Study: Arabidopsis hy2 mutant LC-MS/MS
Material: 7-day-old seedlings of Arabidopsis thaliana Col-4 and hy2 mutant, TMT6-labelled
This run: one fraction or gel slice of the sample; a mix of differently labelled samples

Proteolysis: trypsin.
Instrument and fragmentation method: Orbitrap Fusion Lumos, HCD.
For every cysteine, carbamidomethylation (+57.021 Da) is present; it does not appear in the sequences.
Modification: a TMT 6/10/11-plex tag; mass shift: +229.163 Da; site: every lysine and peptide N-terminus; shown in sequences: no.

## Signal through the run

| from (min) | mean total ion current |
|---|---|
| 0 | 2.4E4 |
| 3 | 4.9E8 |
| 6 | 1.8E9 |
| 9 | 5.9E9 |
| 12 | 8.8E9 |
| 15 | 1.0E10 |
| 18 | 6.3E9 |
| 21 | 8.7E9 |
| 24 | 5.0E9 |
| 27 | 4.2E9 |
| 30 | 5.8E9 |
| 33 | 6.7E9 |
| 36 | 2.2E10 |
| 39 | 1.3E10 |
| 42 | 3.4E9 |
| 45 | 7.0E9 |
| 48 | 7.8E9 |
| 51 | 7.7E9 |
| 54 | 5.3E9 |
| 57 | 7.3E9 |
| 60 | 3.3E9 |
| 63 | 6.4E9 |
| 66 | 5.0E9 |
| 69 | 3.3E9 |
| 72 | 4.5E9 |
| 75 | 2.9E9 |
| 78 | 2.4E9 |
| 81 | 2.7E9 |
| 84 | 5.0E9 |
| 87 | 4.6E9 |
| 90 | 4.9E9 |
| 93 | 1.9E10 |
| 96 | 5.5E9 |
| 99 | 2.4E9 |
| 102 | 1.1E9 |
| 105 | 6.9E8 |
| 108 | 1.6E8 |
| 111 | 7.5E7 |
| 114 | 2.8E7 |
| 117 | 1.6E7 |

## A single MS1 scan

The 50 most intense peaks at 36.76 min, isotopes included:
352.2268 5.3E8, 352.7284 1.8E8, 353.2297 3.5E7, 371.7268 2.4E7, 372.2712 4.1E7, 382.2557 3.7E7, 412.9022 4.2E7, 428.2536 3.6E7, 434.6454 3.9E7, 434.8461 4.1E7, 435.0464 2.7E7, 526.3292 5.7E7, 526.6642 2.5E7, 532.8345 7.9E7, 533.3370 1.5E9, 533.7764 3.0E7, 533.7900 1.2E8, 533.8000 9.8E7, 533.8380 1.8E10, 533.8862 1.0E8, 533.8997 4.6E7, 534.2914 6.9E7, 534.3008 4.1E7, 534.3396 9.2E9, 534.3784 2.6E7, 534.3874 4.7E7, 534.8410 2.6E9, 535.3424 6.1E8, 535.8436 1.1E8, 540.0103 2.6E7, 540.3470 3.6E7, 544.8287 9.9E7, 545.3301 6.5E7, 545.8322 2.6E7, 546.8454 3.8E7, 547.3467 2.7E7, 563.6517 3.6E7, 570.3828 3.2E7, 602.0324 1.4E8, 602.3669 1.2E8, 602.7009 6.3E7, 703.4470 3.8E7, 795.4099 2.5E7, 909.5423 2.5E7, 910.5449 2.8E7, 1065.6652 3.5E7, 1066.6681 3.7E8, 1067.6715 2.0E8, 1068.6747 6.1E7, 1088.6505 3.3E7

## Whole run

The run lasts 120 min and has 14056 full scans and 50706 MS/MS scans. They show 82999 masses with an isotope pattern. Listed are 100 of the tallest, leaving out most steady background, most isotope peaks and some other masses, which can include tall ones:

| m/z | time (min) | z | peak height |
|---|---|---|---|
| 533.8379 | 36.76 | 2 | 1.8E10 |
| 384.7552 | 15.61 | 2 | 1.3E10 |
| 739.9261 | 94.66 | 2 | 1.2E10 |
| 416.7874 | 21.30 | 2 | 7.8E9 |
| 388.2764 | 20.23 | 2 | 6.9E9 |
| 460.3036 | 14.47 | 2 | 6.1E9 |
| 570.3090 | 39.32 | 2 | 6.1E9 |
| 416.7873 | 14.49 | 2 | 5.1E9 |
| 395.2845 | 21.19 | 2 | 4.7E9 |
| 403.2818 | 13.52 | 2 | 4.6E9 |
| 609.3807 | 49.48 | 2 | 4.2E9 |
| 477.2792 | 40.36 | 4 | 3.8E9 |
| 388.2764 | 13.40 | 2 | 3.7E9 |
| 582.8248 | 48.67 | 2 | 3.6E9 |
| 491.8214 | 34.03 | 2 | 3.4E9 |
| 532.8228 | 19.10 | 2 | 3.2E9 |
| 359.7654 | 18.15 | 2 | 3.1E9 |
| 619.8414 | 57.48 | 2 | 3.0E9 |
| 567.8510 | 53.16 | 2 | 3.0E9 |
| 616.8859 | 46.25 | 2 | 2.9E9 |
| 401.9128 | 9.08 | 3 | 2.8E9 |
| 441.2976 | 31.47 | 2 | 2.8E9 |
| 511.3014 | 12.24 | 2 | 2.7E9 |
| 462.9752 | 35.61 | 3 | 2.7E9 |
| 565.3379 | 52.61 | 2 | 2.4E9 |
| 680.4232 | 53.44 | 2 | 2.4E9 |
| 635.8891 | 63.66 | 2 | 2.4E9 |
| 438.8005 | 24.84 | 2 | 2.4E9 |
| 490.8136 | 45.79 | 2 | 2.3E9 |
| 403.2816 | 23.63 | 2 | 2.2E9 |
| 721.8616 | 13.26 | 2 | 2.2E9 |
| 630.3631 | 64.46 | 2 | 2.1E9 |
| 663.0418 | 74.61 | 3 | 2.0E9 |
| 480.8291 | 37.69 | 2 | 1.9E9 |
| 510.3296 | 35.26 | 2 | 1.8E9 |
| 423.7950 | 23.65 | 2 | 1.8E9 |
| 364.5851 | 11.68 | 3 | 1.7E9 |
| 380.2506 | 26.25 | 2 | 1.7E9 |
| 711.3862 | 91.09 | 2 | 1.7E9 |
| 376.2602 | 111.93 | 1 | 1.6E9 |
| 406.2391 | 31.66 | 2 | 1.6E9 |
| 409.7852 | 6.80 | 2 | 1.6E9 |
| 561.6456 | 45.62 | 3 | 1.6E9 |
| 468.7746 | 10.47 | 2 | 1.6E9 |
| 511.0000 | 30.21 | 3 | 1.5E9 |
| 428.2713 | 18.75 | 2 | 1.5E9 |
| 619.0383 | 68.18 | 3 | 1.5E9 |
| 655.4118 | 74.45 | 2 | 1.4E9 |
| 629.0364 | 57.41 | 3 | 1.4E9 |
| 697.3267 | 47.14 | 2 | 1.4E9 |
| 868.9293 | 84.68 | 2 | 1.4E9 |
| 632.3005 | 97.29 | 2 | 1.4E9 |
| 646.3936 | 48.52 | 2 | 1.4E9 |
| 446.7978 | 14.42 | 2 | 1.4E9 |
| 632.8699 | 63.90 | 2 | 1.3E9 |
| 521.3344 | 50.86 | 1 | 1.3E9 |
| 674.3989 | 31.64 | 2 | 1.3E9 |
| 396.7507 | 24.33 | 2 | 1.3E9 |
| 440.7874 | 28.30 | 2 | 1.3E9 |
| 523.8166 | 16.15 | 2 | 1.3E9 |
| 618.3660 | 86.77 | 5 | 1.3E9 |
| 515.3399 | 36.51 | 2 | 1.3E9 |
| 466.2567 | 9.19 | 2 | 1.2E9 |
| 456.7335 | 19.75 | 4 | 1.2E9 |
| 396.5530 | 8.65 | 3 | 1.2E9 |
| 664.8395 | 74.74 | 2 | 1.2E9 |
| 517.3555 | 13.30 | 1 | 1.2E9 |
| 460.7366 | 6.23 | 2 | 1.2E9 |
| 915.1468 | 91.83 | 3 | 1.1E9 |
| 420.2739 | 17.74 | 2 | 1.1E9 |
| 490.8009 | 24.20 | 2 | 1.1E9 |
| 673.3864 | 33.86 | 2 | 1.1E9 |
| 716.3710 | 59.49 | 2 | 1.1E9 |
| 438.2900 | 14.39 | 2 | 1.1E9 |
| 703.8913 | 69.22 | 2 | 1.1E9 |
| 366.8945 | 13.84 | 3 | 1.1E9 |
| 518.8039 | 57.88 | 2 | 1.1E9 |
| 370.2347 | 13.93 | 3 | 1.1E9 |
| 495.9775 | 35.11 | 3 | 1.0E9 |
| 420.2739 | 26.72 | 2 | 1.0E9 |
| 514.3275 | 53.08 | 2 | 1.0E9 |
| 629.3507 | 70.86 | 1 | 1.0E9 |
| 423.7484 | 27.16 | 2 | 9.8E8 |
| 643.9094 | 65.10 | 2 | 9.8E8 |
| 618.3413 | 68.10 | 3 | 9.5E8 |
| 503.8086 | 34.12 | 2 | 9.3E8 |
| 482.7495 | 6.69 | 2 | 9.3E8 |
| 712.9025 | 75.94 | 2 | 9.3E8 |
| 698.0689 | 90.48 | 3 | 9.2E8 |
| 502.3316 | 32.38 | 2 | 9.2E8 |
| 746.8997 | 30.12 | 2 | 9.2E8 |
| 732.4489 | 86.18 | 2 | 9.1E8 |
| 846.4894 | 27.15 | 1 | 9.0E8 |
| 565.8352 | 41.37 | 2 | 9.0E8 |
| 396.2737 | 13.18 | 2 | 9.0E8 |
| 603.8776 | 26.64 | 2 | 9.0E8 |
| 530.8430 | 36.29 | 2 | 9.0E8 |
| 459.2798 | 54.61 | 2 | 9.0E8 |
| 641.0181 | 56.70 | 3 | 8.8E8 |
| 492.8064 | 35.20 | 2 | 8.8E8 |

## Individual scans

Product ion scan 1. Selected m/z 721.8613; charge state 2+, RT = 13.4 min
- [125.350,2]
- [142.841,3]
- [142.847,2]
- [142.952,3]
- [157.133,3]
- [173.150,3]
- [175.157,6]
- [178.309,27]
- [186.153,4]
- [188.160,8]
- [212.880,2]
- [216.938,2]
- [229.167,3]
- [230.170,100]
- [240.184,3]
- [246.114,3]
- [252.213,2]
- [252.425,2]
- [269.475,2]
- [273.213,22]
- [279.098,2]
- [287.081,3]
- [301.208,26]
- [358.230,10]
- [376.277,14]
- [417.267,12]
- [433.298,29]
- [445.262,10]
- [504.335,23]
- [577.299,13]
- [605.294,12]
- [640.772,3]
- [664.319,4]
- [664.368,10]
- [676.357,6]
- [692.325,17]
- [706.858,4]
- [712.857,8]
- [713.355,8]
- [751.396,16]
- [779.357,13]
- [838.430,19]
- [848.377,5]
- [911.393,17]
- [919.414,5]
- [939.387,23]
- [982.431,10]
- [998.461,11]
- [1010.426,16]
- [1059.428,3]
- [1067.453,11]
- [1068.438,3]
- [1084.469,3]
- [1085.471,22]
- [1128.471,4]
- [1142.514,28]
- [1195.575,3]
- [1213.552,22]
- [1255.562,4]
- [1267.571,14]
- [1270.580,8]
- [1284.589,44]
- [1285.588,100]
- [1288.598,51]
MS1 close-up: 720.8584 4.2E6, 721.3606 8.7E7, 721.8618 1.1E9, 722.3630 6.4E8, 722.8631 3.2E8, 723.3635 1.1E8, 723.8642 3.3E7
Ion assignments: 230.170 intact tag; 433.298 y2; 1142.514 y9; 301.208 b1; 504.335 y3; 939.387 b7; 273.213 a1; 838.430 y6; 911.393 a7; 692.325 b5; 751.396 y5; 1010.426 b8; 376.277 y1; 577.299 a4; 779.357 b6; 605.294 b4; 417.267 a3; 1067.453 b9; 998.461 y7; 358.230 b2; 982.431 a8; 445.262 b3; 664.368 y4; 713.355 precursor-NH3²⁺; 712.857 precursor-H2O²⁺
Peptide candidates:
1. AGSCSSCAGK 99%

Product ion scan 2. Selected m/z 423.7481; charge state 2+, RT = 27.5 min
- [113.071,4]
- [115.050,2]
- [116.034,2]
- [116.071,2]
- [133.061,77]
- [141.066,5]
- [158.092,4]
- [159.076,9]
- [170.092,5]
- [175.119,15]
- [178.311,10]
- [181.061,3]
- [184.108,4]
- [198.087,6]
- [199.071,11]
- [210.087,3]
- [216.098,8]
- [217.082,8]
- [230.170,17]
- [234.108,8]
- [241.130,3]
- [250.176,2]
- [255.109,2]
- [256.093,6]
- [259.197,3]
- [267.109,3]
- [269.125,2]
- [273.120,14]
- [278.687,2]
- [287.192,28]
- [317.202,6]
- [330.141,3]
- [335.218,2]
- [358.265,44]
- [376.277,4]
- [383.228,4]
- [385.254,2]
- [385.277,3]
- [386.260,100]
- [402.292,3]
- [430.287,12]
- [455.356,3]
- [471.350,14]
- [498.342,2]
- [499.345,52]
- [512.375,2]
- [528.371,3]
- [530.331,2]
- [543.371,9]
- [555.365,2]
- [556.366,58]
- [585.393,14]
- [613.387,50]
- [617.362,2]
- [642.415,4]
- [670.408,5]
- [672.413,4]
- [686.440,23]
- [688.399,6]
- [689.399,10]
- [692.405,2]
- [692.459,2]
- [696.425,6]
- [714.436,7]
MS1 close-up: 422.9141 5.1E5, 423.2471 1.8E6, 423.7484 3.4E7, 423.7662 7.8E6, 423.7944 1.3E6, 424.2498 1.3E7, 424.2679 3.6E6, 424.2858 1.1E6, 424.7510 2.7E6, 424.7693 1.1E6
Ion assignments: 386.260 b2; 133.061 y1; 556.366 b4; 499.345 b3; 613.387 b5; 358.265 a2; 287.192 b1; 686.440 a6; 230.170 intact tag; 585.393 a5; 273.120 y3-H2O; 471.350 a3; 159.076 GT internal; 234.108 y2; 217.082 y2-NH3; 216.098 y2-H2O; 714.436 b6; 696.425 b6-H2O; 141.066 GT-H2O internal; 259.197 a1; 330.141 y4-H2O; 528.371 a4; 116.034 y1-NH3; 115.050 y1-H2O
Peptide candidates:
1. GVLGGTN 98%

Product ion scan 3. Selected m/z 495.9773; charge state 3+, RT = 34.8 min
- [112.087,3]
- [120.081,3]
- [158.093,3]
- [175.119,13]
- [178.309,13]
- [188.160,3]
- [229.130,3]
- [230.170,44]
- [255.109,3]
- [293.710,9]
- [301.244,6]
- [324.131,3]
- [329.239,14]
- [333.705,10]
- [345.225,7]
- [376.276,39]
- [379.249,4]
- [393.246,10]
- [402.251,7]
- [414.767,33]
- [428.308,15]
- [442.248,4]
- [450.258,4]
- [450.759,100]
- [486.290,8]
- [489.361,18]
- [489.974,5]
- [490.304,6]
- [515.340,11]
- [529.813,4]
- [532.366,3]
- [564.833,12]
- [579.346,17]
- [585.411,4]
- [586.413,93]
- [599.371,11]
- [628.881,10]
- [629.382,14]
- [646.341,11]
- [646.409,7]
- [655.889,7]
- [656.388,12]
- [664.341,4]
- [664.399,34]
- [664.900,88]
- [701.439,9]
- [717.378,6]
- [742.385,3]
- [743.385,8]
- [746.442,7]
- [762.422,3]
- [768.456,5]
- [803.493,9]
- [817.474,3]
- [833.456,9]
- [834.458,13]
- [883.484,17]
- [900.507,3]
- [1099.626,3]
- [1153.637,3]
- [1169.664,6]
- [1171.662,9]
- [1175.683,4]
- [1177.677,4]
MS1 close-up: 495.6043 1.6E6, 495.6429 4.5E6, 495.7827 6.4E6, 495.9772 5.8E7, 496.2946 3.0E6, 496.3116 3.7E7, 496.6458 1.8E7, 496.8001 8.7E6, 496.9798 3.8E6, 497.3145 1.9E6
Ion assignments: 450.759 b6²⁺; 586.413 y3; 230.170 intact tag; 376.276 y1; 489.361 y2; 883.484 b6-NH3; 579.346 y8²⁺; 428.308 b2; 629.382 b4; 329.239 b1; 515.340 b3; 393.246 b5²⁺; 293.710 y3²⁺; 701.439 y4; 301.244 a1; 490.304 precursor-NH3³⁺; 489.974 precursor-H2O³⁺; 768.456 b5-NH3; 442.248 b6-NH3²⁺; 529.813 y7²⁺; 900.507 b6; 112.087 immonium R-NH3
Peptide candidates:
1. VVSNRDPLK 99%

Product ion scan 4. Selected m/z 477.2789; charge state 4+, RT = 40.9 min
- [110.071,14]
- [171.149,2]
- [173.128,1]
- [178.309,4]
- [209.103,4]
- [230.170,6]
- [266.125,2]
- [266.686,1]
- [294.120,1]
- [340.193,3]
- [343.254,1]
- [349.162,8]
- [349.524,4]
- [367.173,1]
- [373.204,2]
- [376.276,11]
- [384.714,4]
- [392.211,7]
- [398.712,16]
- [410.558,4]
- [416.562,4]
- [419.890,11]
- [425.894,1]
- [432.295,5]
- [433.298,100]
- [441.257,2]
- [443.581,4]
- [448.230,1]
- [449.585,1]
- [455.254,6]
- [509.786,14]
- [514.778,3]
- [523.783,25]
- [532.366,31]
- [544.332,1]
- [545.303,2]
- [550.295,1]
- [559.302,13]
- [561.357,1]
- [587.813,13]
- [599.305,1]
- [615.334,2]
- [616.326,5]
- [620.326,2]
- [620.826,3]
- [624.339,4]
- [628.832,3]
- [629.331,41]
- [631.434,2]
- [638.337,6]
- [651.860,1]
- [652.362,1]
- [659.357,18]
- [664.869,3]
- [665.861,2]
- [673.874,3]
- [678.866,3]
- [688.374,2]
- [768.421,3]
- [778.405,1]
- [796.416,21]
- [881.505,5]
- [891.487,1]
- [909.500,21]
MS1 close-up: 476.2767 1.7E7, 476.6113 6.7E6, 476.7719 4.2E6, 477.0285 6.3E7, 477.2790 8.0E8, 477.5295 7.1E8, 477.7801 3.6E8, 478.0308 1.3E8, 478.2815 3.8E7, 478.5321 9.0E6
Ion assignments: 433.298 y2; 629.331 b11-H2O²⁺; 532.366 y3; 523.783 b8²⁺; 796.416 b6; 909.500 b7; 659.357 b5; 398.712 b6²⁺; 110.071 immonium H; 559.302 b9²⁺; 587.813 b10²⁺; 376.276 y1; 392.211 b10³⁺; 230.170 intact tag; 638.337 b11²⁺; 455.254 b7²⁺; 881.505 a7; 349.524 b8³⁺; 209.103 HA internal; 678.866 b12-H2O²⁺; 514.778 b8-H2O²⁺; 768.421 a6; 631.434 y4; 266.125 HAG internal; 373.204 b9³⁺; 425.894 b11³⁺; 367.173 HAGT internal; 343.254 b1; 550.295 b9-H2O²⁺; 266.686 y3²⁺; 891.487 b7-H2O; 544.332 b4; 778.405 b6-H2O
Peptide candidates:
1. LSGGDHIHAGTVVGK 99%

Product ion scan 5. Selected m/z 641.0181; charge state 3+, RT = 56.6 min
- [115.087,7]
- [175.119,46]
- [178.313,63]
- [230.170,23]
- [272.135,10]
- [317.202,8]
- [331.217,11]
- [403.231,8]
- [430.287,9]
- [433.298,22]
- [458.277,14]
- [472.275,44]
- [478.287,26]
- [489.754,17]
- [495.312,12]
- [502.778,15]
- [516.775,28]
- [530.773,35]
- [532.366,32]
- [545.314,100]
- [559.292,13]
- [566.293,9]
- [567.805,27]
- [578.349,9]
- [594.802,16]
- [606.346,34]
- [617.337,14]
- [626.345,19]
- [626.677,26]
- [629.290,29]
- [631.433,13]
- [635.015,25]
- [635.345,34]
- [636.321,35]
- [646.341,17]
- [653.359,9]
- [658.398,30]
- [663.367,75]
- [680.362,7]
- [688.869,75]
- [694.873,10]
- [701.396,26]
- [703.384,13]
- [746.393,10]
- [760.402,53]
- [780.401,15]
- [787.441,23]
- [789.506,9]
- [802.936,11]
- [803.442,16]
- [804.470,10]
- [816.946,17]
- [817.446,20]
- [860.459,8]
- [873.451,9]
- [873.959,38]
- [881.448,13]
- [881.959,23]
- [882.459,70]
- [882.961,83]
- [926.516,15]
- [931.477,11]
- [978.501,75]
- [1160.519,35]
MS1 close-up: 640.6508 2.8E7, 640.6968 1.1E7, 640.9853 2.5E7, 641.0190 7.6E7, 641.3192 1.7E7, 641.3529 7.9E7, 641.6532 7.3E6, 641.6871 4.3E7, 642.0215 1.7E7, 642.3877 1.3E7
Ion assignments: 545.314 b3; 688.869 y11²⁺; 978.501 y8; 760.402 b11²⁺; 175.119 y1; 472.275 b6²⁺; 873.959 b13²⁺; 635.345 precursor-NH3³⁺; 658.398 b4; 567.805 y9²⁺; 635.015 precursor-H2O³⁺; 787.441 b5; 230.170 intact tag; 817.446 b12²⁺+i; 816.946 b12²⁺; 489.754 y8²⁺; 780.401 y6; 926.516 b6-NH3; 617.337 y5; 881.448 y7; 703.384 b10²⁺; 559.292 y9-NH3²⁺; 694.873 b10-NH3²⁺; 272.135 y2-NH3; 430.287 b2; 317.202 b1; 680.362 y11-NH3²⁺
Peptide candidates:
1. SLDIERPTYTNLNR 99%

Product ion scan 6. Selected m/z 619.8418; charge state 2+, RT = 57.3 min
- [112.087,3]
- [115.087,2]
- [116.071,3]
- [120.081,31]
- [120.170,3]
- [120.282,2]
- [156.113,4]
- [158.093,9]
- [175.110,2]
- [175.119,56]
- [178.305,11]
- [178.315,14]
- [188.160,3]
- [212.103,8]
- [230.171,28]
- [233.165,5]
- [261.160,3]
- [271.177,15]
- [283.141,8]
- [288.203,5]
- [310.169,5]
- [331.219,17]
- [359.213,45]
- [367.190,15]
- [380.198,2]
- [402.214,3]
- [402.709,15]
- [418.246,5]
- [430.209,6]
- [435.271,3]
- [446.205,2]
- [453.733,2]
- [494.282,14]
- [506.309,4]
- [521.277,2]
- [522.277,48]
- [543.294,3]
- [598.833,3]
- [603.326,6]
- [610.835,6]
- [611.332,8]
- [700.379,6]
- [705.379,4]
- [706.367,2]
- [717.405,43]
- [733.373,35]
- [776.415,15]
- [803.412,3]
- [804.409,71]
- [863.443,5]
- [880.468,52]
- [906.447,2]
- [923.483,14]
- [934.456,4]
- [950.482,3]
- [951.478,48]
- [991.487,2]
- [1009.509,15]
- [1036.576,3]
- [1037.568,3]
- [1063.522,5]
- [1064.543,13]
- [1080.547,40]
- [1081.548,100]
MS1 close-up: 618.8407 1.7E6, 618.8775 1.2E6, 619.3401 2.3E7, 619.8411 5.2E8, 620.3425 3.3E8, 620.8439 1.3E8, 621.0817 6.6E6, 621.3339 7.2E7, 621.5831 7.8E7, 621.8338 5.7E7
Ion assignments: 804.409 b5; 175.119 y1; 880.468 y7; 951.478 b6; 522.277 b2; 359.213 b1; 717.405 y6; 733.373 b4; 120.081 immonium F; 230.171 intact tag; 331.219 a1; 776.415 a5; 271.177 y2-NH3; 923.483 a6; 494.282 a2; 158.093 y1-NH3; 283.141 PNA internal; 611.332 precursor-NH3²⁺; 212.103 PN internal; 430.209 PNAF internal; 603.326 y5-NH3; 610.835 precursor-H2O²⁺; 700.379 y6-NH3; 288.203 y2; 418.246 y3-NH3; 233.165 FI-CO internal; 863.443 y7-NH3; 506.309 y4; 934.456 b6-NH3; 705.379 a4; 261.160 FI internal; 112.087 immonium R-NH3; 543.294 PNAFI internal; 435.271 y3; 446.205 YPNA internal
Peptide candidates:
1. EYPNAFIR 99%

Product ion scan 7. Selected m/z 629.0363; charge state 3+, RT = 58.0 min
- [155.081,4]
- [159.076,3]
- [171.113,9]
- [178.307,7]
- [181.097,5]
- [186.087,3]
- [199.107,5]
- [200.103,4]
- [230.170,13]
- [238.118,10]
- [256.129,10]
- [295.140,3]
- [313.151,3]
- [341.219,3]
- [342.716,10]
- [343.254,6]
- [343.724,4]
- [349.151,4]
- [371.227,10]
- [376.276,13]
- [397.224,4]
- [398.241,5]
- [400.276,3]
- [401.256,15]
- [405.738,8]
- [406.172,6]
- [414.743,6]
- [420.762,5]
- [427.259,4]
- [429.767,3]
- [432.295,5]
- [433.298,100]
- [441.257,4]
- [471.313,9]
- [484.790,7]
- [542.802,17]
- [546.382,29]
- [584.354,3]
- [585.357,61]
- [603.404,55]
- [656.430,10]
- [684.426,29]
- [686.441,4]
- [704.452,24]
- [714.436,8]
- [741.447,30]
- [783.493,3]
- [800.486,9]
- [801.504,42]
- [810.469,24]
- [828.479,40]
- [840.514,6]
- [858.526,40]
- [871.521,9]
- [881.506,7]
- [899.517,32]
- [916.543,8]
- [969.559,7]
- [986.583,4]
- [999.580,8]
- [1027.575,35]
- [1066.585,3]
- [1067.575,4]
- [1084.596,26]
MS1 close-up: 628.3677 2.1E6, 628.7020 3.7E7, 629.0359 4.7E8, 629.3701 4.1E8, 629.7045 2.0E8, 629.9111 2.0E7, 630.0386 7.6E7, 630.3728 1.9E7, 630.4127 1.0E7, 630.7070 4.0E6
Ion assignments: 433.298 y2; 585.357 b4; 603.404 y4; 801.504 y6; 828.479 b7; 858.526 y7; 1027.575 b9; 899.517 b8; 741.447 b6; 684.426 b5; 546.382 y3; 1084.596 b10; 704.452 y5; 810.469 b7-H2O; 401.256 y6²⁺; 376.276 y1; 230.170 intact tag; 238.118 GPT-H2O internal; 256.129 GPT internal; 656.430 a5; 471.313 b3; 800.486 a7; 871.521 a8; 171.113 GL internal; 999.580 a9; 881.506 b8-H2O; 484.790 y8-H2O²⁺; 969.559 y8-NH3; 343.254 b1; 840.514 y7-H2O; 199.107 PT internal; 420.762 y7-H2O²⁺; 181.097 PT-H2O internal; 155.081 GP internal; 1067.575 b10-NH3; 200.103 AQ internal; 986.583 y8; 686.441 y5-H2O; 343.724 y5-H2O²⁺; 400.276 b2; 159.076 SA internal; 186.087 AN internal; 783.493 y6-H2O; 313.151 GPTG internal; 1066.585 b10-H2O; 429.767 y7²⁺
Peptide candidates:
1. LGANVGSAQGPTGLGK 99%

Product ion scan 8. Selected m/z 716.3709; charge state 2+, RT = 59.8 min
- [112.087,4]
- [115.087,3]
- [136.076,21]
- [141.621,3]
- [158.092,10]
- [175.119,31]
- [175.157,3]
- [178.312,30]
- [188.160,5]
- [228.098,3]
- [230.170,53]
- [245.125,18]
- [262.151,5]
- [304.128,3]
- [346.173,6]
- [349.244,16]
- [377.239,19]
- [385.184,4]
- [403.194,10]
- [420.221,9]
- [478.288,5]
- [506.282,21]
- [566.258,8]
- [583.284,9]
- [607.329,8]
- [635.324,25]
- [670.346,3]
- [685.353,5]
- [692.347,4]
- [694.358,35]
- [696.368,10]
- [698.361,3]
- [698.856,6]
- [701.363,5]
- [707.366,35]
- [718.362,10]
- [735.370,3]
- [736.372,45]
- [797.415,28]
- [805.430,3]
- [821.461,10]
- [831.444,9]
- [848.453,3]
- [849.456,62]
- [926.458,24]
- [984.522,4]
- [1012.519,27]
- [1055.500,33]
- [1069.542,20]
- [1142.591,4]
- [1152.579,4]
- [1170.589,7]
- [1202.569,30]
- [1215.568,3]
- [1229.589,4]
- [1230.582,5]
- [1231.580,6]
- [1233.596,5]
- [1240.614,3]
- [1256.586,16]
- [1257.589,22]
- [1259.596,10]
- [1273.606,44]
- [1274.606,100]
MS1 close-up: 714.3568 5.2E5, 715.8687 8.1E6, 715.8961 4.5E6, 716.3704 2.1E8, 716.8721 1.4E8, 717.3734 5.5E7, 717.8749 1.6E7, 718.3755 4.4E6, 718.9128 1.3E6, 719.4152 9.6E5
Ion assignments: 849.456 b5; 230.170 intact tag; 736.372 b4; 707.366 precursor-H2O²⁺; 1055.500 y9; 175.119 y1; 797.415 y7; 1012.519 b6; 635.324 b3; 926.458 y8; 136.076 immonium Y; 506.282 b2; 1069.542 b7; 377.239 b1; 245.125 y2-NH3; 349.244 a1; 158.092 y1-NH3; 821.461 a5; 718.362 b4-H2O; 696.368 y6; 403.194 y4-NH3; 831.444 b5-H2O; 583.284 y5; 420.221 y4; 566.258 y5-NH3; 607.329 a3; 1170.589 b8; 346.173 y3-NH3; 478.288 a2; 262.151 y2; 984.522 a6; 1152.579 b8-H2O; 112.087 immonium R-NH3; 1142.591 a8
Peptide candidates:
1. FEETLYGTSR 99%

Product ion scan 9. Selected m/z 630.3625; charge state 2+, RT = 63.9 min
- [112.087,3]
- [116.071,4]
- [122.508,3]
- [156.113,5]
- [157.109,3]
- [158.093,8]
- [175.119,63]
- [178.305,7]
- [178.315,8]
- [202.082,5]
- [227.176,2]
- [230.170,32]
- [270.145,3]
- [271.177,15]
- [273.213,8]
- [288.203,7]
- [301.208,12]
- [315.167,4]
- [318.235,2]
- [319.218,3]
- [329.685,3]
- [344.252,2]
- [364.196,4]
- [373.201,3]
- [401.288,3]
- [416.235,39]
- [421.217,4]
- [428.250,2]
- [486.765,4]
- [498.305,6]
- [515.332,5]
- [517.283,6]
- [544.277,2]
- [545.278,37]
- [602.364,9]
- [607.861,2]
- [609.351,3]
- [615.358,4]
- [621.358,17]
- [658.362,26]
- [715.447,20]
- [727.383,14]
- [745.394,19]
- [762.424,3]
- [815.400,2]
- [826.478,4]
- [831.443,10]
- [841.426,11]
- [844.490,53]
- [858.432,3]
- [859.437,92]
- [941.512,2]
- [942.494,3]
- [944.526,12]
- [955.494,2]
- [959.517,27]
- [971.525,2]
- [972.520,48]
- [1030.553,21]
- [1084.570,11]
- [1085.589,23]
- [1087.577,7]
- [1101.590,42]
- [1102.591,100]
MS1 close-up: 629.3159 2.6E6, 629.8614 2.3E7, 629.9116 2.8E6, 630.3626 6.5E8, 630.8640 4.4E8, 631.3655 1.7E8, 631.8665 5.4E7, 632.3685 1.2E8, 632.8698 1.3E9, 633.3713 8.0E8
Ion assignments: 859.437 b6; 175.119 y1; 844.490 y7; 972.520 b7; 416.235 b2; 545.278 b3; 230.170 intact tag; 959.517 y8; 658.362 b4; 715.447 y6; 745.394 b5; 621.358 precursor-H2O²⁺; 271.177 y2-NH3; 727.383 b5-H2O; 944.526 a7; 301.208 b1; 841.426 b6-H2O; 831.443 a6; 602.364 y5; 158.093 y1-NH3; 273.213 a1; 288.203 y2; 517.283 a3; 498.305 y4-NH3; 202.082 SN internal; 515.332 y4; 826.478 y7-H2O; 315.167 ISN internal; 401.288 y3; 112.087 immonium R-NH3; 942.494 y8-NH3; 157.109 y1-H2O; 941.512 y8-H2O; 955.494 b7-NH3; 227.176 II internal; 428.250 ISNI internal
Peptide candidates:
1. ADEISNIIR 99%

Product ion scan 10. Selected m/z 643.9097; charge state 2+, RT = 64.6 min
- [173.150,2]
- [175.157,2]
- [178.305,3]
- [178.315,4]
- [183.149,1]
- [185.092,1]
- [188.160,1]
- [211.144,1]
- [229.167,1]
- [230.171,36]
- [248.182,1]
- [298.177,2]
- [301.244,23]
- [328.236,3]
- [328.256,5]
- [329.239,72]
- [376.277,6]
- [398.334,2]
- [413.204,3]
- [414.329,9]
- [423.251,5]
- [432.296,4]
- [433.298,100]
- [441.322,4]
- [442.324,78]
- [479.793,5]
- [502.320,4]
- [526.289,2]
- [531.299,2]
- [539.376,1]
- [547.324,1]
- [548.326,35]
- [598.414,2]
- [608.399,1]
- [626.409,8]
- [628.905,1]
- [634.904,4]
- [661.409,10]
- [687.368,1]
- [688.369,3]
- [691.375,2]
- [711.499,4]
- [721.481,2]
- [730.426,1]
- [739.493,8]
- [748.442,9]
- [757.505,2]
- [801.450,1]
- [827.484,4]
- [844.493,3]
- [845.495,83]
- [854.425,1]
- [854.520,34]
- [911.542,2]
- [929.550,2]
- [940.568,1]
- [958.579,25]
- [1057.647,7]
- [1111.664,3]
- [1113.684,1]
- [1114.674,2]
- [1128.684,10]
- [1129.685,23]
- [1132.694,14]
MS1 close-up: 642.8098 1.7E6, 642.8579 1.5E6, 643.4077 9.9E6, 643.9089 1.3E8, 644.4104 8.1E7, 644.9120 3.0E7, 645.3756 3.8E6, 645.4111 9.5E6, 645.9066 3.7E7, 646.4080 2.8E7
Ion assignments: 433.298 y2; 845.495 y6; 442.324 b2; 329.239 b1; 230.171 intact tag; 548.326 y3; 854.520 b6; 958.579 y7; 301.244 a1; 661.409 y4; 414.329 a2; 748.442 y5; 739.493 b5; 626.409 b4; 376.277 y1; 423.251 y6²⁺; 479.793 y7²⁺; 711.499 a5; 634.904 precursor-H2O²⁺; 827.484 y6-H2O; 413.204 PSLN[Deamidated] internal; 911.542 b7; 531.299 y3-NH3; 598.414 a4; 298.177 LPS internal; 721.481 b5-H2O; 185.092 PS internal; 539.376 b3; 940.568 y7-H2O; 183.149 LP-CO internal; 211.144 LP internal; 730.426 y5-H2O; 608.399 b4-H2O
Peptide candidates:
1. VLPSLN[Deamidated]GK 99%

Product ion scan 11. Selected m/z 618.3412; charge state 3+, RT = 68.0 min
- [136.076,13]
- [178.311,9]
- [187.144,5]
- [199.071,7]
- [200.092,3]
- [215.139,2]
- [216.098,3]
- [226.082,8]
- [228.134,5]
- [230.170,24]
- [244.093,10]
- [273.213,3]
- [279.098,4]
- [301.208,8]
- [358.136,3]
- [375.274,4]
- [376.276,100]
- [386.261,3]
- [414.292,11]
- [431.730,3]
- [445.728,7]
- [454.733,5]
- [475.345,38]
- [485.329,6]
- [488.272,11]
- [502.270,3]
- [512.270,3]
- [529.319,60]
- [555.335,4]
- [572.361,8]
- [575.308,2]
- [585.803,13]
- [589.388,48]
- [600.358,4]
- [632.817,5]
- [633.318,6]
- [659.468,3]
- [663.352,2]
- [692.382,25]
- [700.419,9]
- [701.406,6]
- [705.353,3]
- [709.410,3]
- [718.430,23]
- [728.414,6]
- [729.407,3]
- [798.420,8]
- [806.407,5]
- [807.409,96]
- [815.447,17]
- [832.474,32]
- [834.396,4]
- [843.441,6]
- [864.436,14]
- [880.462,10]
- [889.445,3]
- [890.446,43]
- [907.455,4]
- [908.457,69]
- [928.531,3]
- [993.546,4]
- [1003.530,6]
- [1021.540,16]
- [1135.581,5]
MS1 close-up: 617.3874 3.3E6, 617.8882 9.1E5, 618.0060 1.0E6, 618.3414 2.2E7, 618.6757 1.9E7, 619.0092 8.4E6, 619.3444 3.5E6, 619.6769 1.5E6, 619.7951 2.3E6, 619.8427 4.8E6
Ion assignments: 376.276 y1; 807.409 b5; 908.457 b6; 529.319 b3; 589.388 y3; 890.446 b6-H2O; 475.345 y2; 832.474 y5; 692.382 b4; 230.170 intact tag; 718.430 y4; 815.447 y5-NH3; 1021.540 b7; 136.076 immonium Y; 414.292 b2; 880.462 a6; 244.093 NE internal; 700.419 y4-H2O; 301.208 b1; 572.361 y3-NH3; 226.082 NE-H2O internal; 701.406 y4-NH3; 1003.530 b7-H2O; 228.134 LN internal; 1135.581 b8; 187.144 TL-CO internal; 993.546 a7; 279.098 DY internal; 216.098 NE-CO internal; 928.531 y6-NH3; 358.136 NEN internal; 273.213 a1; 215.139 TL internal
Peptide candidates:
1. ALDYDTLNENVK 99%

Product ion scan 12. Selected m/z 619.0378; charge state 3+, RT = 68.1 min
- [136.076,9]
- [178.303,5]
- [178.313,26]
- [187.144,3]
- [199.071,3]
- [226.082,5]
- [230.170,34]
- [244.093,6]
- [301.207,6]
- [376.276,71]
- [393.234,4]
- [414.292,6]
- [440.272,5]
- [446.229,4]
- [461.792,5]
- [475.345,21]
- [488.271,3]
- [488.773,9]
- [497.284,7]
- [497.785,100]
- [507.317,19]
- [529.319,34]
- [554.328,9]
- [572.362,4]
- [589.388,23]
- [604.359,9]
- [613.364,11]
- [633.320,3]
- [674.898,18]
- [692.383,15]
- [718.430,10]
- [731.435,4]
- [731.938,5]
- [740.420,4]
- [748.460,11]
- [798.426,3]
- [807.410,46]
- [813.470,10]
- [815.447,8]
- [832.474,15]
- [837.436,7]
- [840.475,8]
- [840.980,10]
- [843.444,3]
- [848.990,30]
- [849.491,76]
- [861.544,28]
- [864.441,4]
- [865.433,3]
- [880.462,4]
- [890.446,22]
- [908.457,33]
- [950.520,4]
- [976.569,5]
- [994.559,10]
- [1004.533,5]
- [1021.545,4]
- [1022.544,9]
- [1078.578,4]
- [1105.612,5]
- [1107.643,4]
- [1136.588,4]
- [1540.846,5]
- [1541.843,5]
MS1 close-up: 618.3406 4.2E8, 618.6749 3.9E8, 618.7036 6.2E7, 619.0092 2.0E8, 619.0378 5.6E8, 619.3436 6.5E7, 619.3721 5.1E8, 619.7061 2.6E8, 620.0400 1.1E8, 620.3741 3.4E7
Ion assignments: 497.785 b4²⁺; 376.276 y1; 230.170 intact tag; 861.544 y5; 507.317 y2; 674.898 b7²⁺; 748.460 y4; 613.364 precursor-NH3³⁺; 994.559 b4; 554.328 b5²⁺; 136.076 immonium Y; 976.569 y6; 440.272 b3²⁺; 1105.612 y7; 731.938 y8²⁺; 1107.643 b5; 740.420 b8²⁺; 731.435 y4-NH3; 393.234 b1
Peptide candidates:
1. YKEDIQLMK 99%

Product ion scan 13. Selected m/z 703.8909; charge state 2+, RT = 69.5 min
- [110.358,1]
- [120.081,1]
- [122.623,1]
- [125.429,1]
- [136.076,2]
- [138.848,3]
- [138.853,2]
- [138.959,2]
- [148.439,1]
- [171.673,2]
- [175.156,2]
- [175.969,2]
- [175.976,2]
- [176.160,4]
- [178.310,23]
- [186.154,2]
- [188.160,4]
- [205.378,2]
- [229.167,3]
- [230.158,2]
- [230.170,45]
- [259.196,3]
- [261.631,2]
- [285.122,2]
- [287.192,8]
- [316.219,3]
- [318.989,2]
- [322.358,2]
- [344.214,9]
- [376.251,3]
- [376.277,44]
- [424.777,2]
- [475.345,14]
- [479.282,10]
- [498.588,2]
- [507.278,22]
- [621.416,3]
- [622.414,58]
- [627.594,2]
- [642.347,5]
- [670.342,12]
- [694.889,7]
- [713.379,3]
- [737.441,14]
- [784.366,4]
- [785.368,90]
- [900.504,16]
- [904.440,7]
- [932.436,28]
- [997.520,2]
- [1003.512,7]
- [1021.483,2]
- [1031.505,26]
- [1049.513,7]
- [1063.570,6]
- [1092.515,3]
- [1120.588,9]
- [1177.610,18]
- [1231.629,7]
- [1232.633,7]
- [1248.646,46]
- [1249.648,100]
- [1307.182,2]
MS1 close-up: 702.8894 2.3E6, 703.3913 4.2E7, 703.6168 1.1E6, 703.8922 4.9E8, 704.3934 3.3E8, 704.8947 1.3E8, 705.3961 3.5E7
Ion assignments: 785.368 b5; 622.414 y3; 230.170 intact tag; 376.277 y1; 932.436 b6; 1031.505 b7; 507.278 b3; 900.504 y5; 737.441 y4; 475.345 y2; 670.342 b4; 479.282 a3; 344.214 b2; 1120.588 y7; 287.192 b1; 1003.512 a7; 904.440 a6; 694.889 precursor-H2O²⁺; 1063.570 y6; 642.347 a4; 316.219 a2; 259.196 a1; 136.076 immonium Y; 120.081 immonium F
Peptide candidates:
1. GGYYDFVK 99%

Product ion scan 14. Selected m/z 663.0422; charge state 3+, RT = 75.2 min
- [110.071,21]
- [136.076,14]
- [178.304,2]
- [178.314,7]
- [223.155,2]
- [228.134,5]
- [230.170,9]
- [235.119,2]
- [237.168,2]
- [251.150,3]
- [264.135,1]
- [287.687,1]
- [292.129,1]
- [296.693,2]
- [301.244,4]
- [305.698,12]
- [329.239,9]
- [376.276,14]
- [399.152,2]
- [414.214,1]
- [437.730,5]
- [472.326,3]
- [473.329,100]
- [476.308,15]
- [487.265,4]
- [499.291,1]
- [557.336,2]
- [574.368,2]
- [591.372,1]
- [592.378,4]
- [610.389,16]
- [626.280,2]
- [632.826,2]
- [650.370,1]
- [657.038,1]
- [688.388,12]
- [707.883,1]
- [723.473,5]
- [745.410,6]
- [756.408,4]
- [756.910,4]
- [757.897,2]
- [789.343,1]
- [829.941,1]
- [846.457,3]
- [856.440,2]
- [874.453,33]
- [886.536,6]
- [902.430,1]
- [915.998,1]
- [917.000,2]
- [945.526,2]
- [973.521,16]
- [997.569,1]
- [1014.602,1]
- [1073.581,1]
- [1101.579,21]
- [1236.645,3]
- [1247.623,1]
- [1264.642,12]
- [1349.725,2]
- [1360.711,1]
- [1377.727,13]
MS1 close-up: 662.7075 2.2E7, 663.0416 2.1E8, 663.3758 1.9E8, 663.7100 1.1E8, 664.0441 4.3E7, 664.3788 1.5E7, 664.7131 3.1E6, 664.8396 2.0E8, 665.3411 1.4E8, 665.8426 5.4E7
Ion assignments: 473.329 y2; 874.453 b6; 1101.579 b8; 110.071 immonium H; 610.389 y3; 973.521 b7; 476.308 b2; 376.276 y1; 136.076 immonium Y; 1377.727 b10; 688.388 b4; 1264.642 b9; 305.698 y3²⁺; 329.239 b1; 230.170 intact tag; 745.410 b5; 886.536 y5; 723.473 y4; 228.134 VQ internal; 756.910 y11²⁺+i; 592.378 y3-H2O; 756.408 y11²⁺; 301.244 a1; 846.457 a6; 251.150 LH internal; 1236.645 a9; 757.897 b11²⁺; 399.152 PN[Deamidated]GE internal; 626.280 PN[Deamidated]GEVQ internal; 945.526 a7; 1349.725 a10; 235.119 HP internal; 223.155 LH-CO internal; 856.440 b6-H2O; 557.336 y7²⁺; 237.168 y2²⁺; 1014.602 y6; 829.941 y12²⁺; 650.370 y9²⁺; 657.038 precursor-H2O³⁺; 499.291 y6-NH3²⁺; 707.883 y10²⁺; 1073.581 a8; 264.135 QY-CO internal; 414.214 YLH internal; 997.569 y6-NH3; 1247.623 b9-NH3; 1360.711 b10-NH3; 292.129 QY internal
Peptide candidates:
1. VFPN[Deamidated]GEVQYLHPK 99%

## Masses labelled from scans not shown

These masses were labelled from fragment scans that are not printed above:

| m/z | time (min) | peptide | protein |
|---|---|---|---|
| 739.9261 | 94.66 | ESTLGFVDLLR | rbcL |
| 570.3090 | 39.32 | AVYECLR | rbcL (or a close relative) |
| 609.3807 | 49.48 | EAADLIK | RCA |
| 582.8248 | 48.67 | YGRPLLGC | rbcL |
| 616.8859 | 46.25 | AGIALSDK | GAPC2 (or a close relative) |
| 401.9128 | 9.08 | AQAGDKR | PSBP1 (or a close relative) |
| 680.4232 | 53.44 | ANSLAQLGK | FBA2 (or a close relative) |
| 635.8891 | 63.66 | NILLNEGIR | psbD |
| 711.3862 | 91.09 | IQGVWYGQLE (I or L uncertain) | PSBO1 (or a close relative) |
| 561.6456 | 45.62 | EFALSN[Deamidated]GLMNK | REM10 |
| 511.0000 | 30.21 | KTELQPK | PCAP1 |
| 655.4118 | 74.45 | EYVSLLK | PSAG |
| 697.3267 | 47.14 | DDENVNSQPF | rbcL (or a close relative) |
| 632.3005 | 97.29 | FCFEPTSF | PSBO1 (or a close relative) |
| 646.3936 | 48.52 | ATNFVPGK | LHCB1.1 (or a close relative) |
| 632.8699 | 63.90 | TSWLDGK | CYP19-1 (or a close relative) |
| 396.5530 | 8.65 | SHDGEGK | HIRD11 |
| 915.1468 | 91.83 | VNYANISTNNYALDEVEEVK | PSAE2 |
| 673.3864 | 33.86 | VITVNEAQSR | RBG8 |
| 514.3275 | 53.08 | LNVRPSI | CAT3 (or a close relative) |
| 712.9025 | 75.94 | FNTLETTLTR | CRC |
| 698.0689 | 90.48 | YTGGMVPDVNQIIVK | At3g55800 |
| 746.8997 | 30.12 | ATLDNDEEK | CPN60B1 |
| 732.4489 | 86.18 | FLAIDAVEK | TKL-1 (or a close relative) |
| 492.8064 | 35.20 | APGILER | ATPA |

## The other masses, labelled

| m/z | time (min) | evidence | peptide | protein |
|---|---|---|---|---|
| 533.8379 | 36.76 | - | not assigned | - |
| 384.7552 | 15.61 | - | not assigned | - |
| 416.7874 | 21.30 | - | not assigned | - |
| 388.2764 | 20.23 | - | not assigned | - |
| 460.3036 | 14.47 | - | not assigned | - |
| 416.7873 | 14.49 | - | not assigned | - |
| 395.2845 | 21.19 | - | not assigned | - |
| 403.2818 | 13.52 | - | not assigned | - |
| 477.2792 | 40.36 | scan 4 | LSGGDHIHAGTVVGK | rbcL |
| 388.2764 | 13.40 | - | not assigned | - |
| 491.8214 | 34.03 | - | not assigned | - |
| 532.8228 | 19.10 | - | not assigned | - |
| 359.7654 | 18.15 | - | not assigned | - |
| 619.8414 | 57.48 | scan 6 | EYPNAFIR | RBCS-1A |
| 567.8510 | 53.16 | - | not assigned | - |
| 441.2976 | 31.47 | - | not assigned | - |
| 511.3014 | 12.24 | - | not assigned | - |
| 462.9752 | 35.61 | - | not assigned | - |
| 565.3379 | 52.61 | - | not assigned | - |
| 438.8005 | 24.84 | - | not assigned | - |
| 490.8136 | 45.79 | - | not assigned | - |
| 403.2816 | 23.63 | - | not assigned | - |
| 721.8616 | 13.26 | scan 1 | AGSCSSCAGK | FD2 (or a close relative) |
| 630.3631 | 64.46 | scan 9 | ADEISNIIR | atpA |
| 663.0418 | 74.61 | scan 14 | VFPN[Deamidated]GEVQYLHPK | psaD1 (or a close relative) |
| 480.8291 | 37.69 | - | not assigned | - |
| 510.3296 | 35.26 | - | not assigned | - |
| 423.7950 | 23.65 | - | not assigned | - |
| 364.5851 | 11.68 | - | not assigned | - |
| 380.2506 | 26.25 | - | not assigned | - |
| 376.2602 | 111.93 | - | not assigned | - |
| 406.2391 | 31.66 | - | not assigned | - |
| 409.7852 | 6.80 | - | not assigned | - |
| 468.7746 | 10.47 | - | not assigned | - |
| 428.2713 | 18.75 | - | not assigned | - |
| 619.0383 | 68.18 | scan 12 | YKEDIQLMK | BGLU23 (or a close relative) |
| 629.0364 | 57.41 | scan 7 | LGANVGSAQGPTGLGK | psbC |
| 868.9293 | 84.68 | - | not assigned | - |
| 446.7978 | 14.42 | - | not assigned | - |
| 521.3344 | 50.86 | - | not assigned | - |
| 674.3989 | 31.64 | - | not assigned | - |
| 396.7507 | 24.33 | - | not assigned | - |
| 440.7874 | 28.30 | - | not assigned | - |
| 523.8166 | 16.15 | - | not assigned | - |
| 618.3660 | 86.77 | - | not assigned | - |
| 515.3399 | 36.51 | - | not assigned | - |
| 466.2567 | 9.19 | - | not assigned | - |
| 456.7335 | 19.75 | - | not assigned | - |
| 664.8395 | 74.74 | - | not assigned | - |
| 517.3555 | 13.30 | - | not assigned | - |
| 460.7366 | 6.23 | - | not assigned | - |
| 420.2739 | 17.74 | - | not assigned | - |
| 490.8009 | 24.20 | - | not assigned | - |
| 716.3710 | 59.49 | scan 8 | FEETLYGTSR | At3g55800 |
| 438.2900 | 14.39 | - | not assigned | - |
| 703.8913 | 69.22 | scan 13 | GGYYDFVK | BCA1 |
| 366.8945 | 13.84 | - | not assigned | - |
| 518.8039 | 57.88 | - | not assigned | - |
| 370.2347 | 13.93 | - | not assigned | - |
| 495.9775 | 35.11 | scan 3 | VVSNRDPLK | GAPB |
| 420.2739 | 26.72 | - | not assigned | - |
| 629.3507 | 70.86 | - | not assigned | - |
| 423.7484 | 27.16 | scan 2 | GVLGGTN | GER3 |
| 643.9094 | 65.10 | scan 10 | VLPSLN[Deamidated]GK | GAPC2 |
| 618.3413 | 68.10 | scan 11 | ALDYDTLNENVK | GGAT1 |
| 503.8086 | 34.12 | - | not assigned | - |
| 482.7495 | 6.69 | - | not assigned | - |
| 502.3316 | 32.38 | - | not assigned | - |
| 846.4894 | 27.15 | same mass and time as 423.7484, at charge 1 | GVLGGTN | GER3 |
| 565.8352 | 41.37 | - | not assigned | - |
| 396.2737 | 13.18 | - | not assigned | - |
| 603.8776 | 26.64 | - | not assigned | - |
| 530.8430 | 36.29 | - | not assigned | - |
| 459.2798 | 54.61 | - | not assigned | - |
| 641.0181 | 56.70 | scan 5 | SLDIERPTYTNLNR | TUBA5 |

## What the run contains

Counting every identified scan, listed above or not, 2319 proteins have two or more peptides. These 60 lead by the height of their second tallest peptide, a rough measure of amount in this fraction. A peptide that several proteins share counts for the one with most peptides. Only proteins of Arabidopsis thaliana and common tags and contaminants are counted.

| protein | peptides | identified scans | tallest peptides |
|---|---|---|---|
| Ribulose bisphosphate carboxylase large chain (rbcL, O03042) | 58 | 483 | 1.2E10 6.1E9 3.8E9 |
| Oxygen-evolving enhancer protein 1-1, chloroplastic (PSBO1, P23321) | 16 | 72 | 1.7E9 1.4E9 1.4E8 |
| ATP synthase subunit alpha, chloroplastic (atpA, P56757) | 18 | 60 | 2.1E9 1.1E9 4.7E8 |
| Glyceraldehyde-3-phosphate dehydrogenase GAPC2, cytosolic (GAPC2, Q9FX54) | 20 | 86 | 2.9E9 9.8E8 8.6E8 |
| Sedoheptulose-1,7-bisphosphatase, chloroplastic (At3g55800, P46283) | 13 | 45 | 1.1E9 9.2E8 1.4E8 |
| Transketolase-1, chloroplastic (TKL-1, Q8RWV0) | 24 | 73 | 9.1E8 8.5E8 6.5E8 |
| Glycine-rich RNA-binding protein 8 (RBG8, Q03251) | 4 | 16 | 1.1E9 8.2E8 1.7E8 |
| Photosystem I reaction center subunit II-1, chloroplastic (psaD1, Q9S7H1) (or a close relative) | 8 | 51 | 2.0E9 8.1E8 6.8E8 |
| Germin-like protein subfamily 3 member 3 (GER3, P94072) | 4 | 25 | 9.8E8 7.8E8 3.9E7 |
| Peptidyl-prolyl cis-trans isomerase CYP19-1 (CYP19-1, Q38900) | 6 | 23 | 1.3E9 7.1E8 4.2E7 |
| Photosystem II CP43 reaction center protein (psbC, P56778) | 10 | 44 | 1.4E9 6.0E8 3.4E8 |
| Peroxidase 32 (PER32, Q9LHB9) | 9 | 16 | 8.5E8 5.8E8 8.1E7 |
| Beta-glucosidase 23 (BGLU23, Q9SR37) | 18 | 50 | 1.5E9 5.7E8 1.7E8 |
| Glyceraldehyde-3-phosphate dehydrogenase GAPB, chloroplastic (GAPB, P25857) | 15 | 116 | 1.0E9 5.5E8 4.6E8 |
| Tubulin beta-3 chain (TUBB3, Q9ASR0) | 12 | 39 | 5.4E8 5.3E8 4.6E8 |
| Photosystem II stability/assembly factor HCF136, chloroplastic (HCF136, O82660) | 8 | 19 | 8.0E8 5.2E8 5.0E8 |
| Cysteine synthase, chloroplastic/chromoplastic (OASB, P47999) | 6 | 13 | 7.8E8 5.2E8 1.6E8 |
| 12S seed storage protein CRC (CRC, Q96318) | 15 | 43 | 9.3E8 5.0E8 1.3E8 |
| S-adenosylmethionine synthase 4 (METK4, Q9LUT2) | 14 | 62 | 7.6E8 4.8E8 2.3E8 |
| ATP synthase subunit alpha, mitochondrial (ATPA, P92549) | 6 | 14 | 8.8E8 4.7E8 3.2E8 |
| Ferredoxin-dependent glutamate synthase 1, chloroplastic/mitochondrial (GLU1, Q9ZNZ7) | 21 | 51 | 5.5E8 4.6E8 3.6E8 |
| Fructose-bisphosphate aldolase 8, cytosolic (FBA8, Q9LF98) | 13 | 32 | 4.6E8 4.5E8 5.2E7 |
| Ribulose bisphosphate carboxylase/oxygenase activase, chloroplastic (RCA, P10896) | 34 | 99 | 4.2E9 4.3E8 1.6E8 |
| Polyprotein of EF-Ts, chloroplastic (PETs, Q9SZD6) | 12 | 28 | 4.9E8 4.0E8 2.9E8 |
| Glutamine synthetase, chloroplastic/mitochondrial (GLN2, Q43127) | 13 | 41 | 1.0E9 3.9E8 3.2E7 |
| Large ribosomal subunit protein uL2z (RPL8A, P46286) | 7 | 17 | 7.1E8 3.9E8 1.0E8 |
| Large ribosomal subunit protein uL10y (RPP0B, Q42112) | 6 | 19 | 6.7E8 3.8E8 7.4E6 |
| Chloroplast stem-loop binding protein of 41 kDa b, chloroplastic (CSP41B, Q9SA52) | 7 | 14 | 4.2E8 3.8E8 7.7E7 |
| Ribulose bisphosphate carboxylase small subunit 2B, chloroplastic (RBCS-2B, P10797) (or a close relative) | 14 | 43 | 5.2E8 3.4E8 2.1E8 |
| NADP-dependent glyceraldehyde-3-phosphate dehydrogenase (ALDH11A3, Q1WIQ6) | 15 | 36 | 3.4E8 3.4E8 1.6E8 |
| Aminomethyltransferase, mitochondrial (GDCST, O65396) | 11 | 40 | 8.3E8 3.3E8 2.1E8 |
| Plasma membrane-associated cation-binding protein 1 (PCAP1, Q96262) | 4 | 19 | 1.5E9 3.3E8 1.9E8 |
| Large ribosomal subunit protein uL3z (ARP1, P17094) | 8 | 25 | 4.4E8 3.2E8 1.1E8 |
| 3-oxoacyl-[acyl-carrier-protein] synthase I, chloroplastic (KAS1, P52410) | 3 | 9 | 4.5E8 3.2E8 1.4E6 |
| ATP synthase subunit beta-1, mitochondrial (At5g08670, P83483) (or a close relative) | 13 | 39 | 6.0E8 3.1E8 3.0E8 |
| Cysteine proteinase RD21A (RD21A, P43297) | 6 | 19 | 4.6E8 3.0E8 1.9E8 |
| Probable ribose-5-phosphate isomerase 3, chloroplastic (RPI3, Q9S726) | 5 | 11 | 5.1E8 3.0E8 1.5E7 |
| Large ribosomal subunit protein uL4z (RPL4A, Q9SF40) | 7 | 16 | 4.2E8 2.9E8 2.6E8 |
| Monodehydroascorbate reductase 1, peroxisomal (MDAR1, Q9LFA3) | 6 | 12 | 2.9E8 2.7E8 5.2E6 |
| Protein PLASTID TRANSCRIPTIONALLY ACTIVE 16, chloroplastic (PTAC16, Q9STF2) | 15 | 63 | 4.8E8 2.6E8 2.3E8 |
| Heat shock 70 kDa protein 1 (HSP70-1, P22953) | 21 | 42 | 4.5E8 2.6E8 1.6E8 |
| Malate dehydrogenase 1, mitochondrial (At1g53240, Q9ZP06) | 9 | 29 | 7.2E8 2.6E8 3.0E7 |
| Chlorophyll a-b binding protein CP26, chloroplastic (LHCB5, Q9XF89) | 9 | 25 | 2.8E8 2.6E8 6.1E7 |
| Cytochrome f (petA, P56771) | 7 | 23 | 6.4E8 2.6E8 5.0E7 |
| Translationally-controlled tumor protein 1 (TCTP1, P31265) | 5 | 18 | 4.5E8 2.6E8 7.6E7 |
| Actin-8 (ACT8, Q96293) (or a close relative) | 9 | 17 | 3.4E8 2.6E8 1.3E8 |
| Glycine-rich protein 3 short isoform (GRP3S, Q9ZSJ6) | 4 | 7 | 2.7E8 2.6E8 1.0E8 |
| Photosystem I reaction center subunit IV A, chloroplastic (PSAE1, Q9S831) | 7 | 44 | 3.1E8 2.5E8 2.3E8 |
| Patellin-1 (PATL1, Q56WK6) | 12 | 27 | 3.6E8 2.5E8 1.5E8 |
| 12S seed storage protein CRA1 (CRA1, P15455) | 15 | 23 | 4.3E8 2.5E8 1.3E8 |
| Cytosolic isocitrate dehydrogenase [NADP] (CICDH, Q9SRZ6) | 6 | 11 | 6.9E8 2.5E8 5.3E7 |
| 2-Cys peroxiredoxin BAS1, chloroplastic (BAS1, Q96291) | 7 | 31 | 6.0E8 2.4E8 2.4E8 |
| Glycine dehydrogenase (decarboxylating) 2, mitochondrial (GLDP2, O80988) | 7 | 20 | 2.8E8 2.4E8 1.4E7 |
| Glutamate--glyoxylate aminotransferase 1 (GGAT1, Q9LR30) | 18 | 70 | 9.5E8 2.3E8 7.3E7 |
| Aquaporin PIP1-2 (PIP1-2, Q06611) | 4 | 14 | 4.4E8 2.3E8 2.0E7 |
| Cell division control protein 48 homolog A (CDC48A, P54609) | 12 | 26 | 2.7E8 2.2E8 9.5E7 |
| 20 kDa chaperonin, chloroplastic (CPN20, O65282) | 9 | 14 | 2.3E8 2.2E8 9.1E6 |
| Adenylosuccinate synthetase, chloroplastic (PURA, Q96529) | 5 | 14 | 3.4E8 2.2E8 6.0E7 |
| ATP synthase gamma chain 1, chloroplastic (ATPC1, Q01908) | 5 | 14 | 2.7E8 2.2E8 6.7E7 |
| Chaperonin CPN60, mitochondrial (CPN60, P29197) | 14 | 33 | 3.1E8 2.1E8 1.1E8 |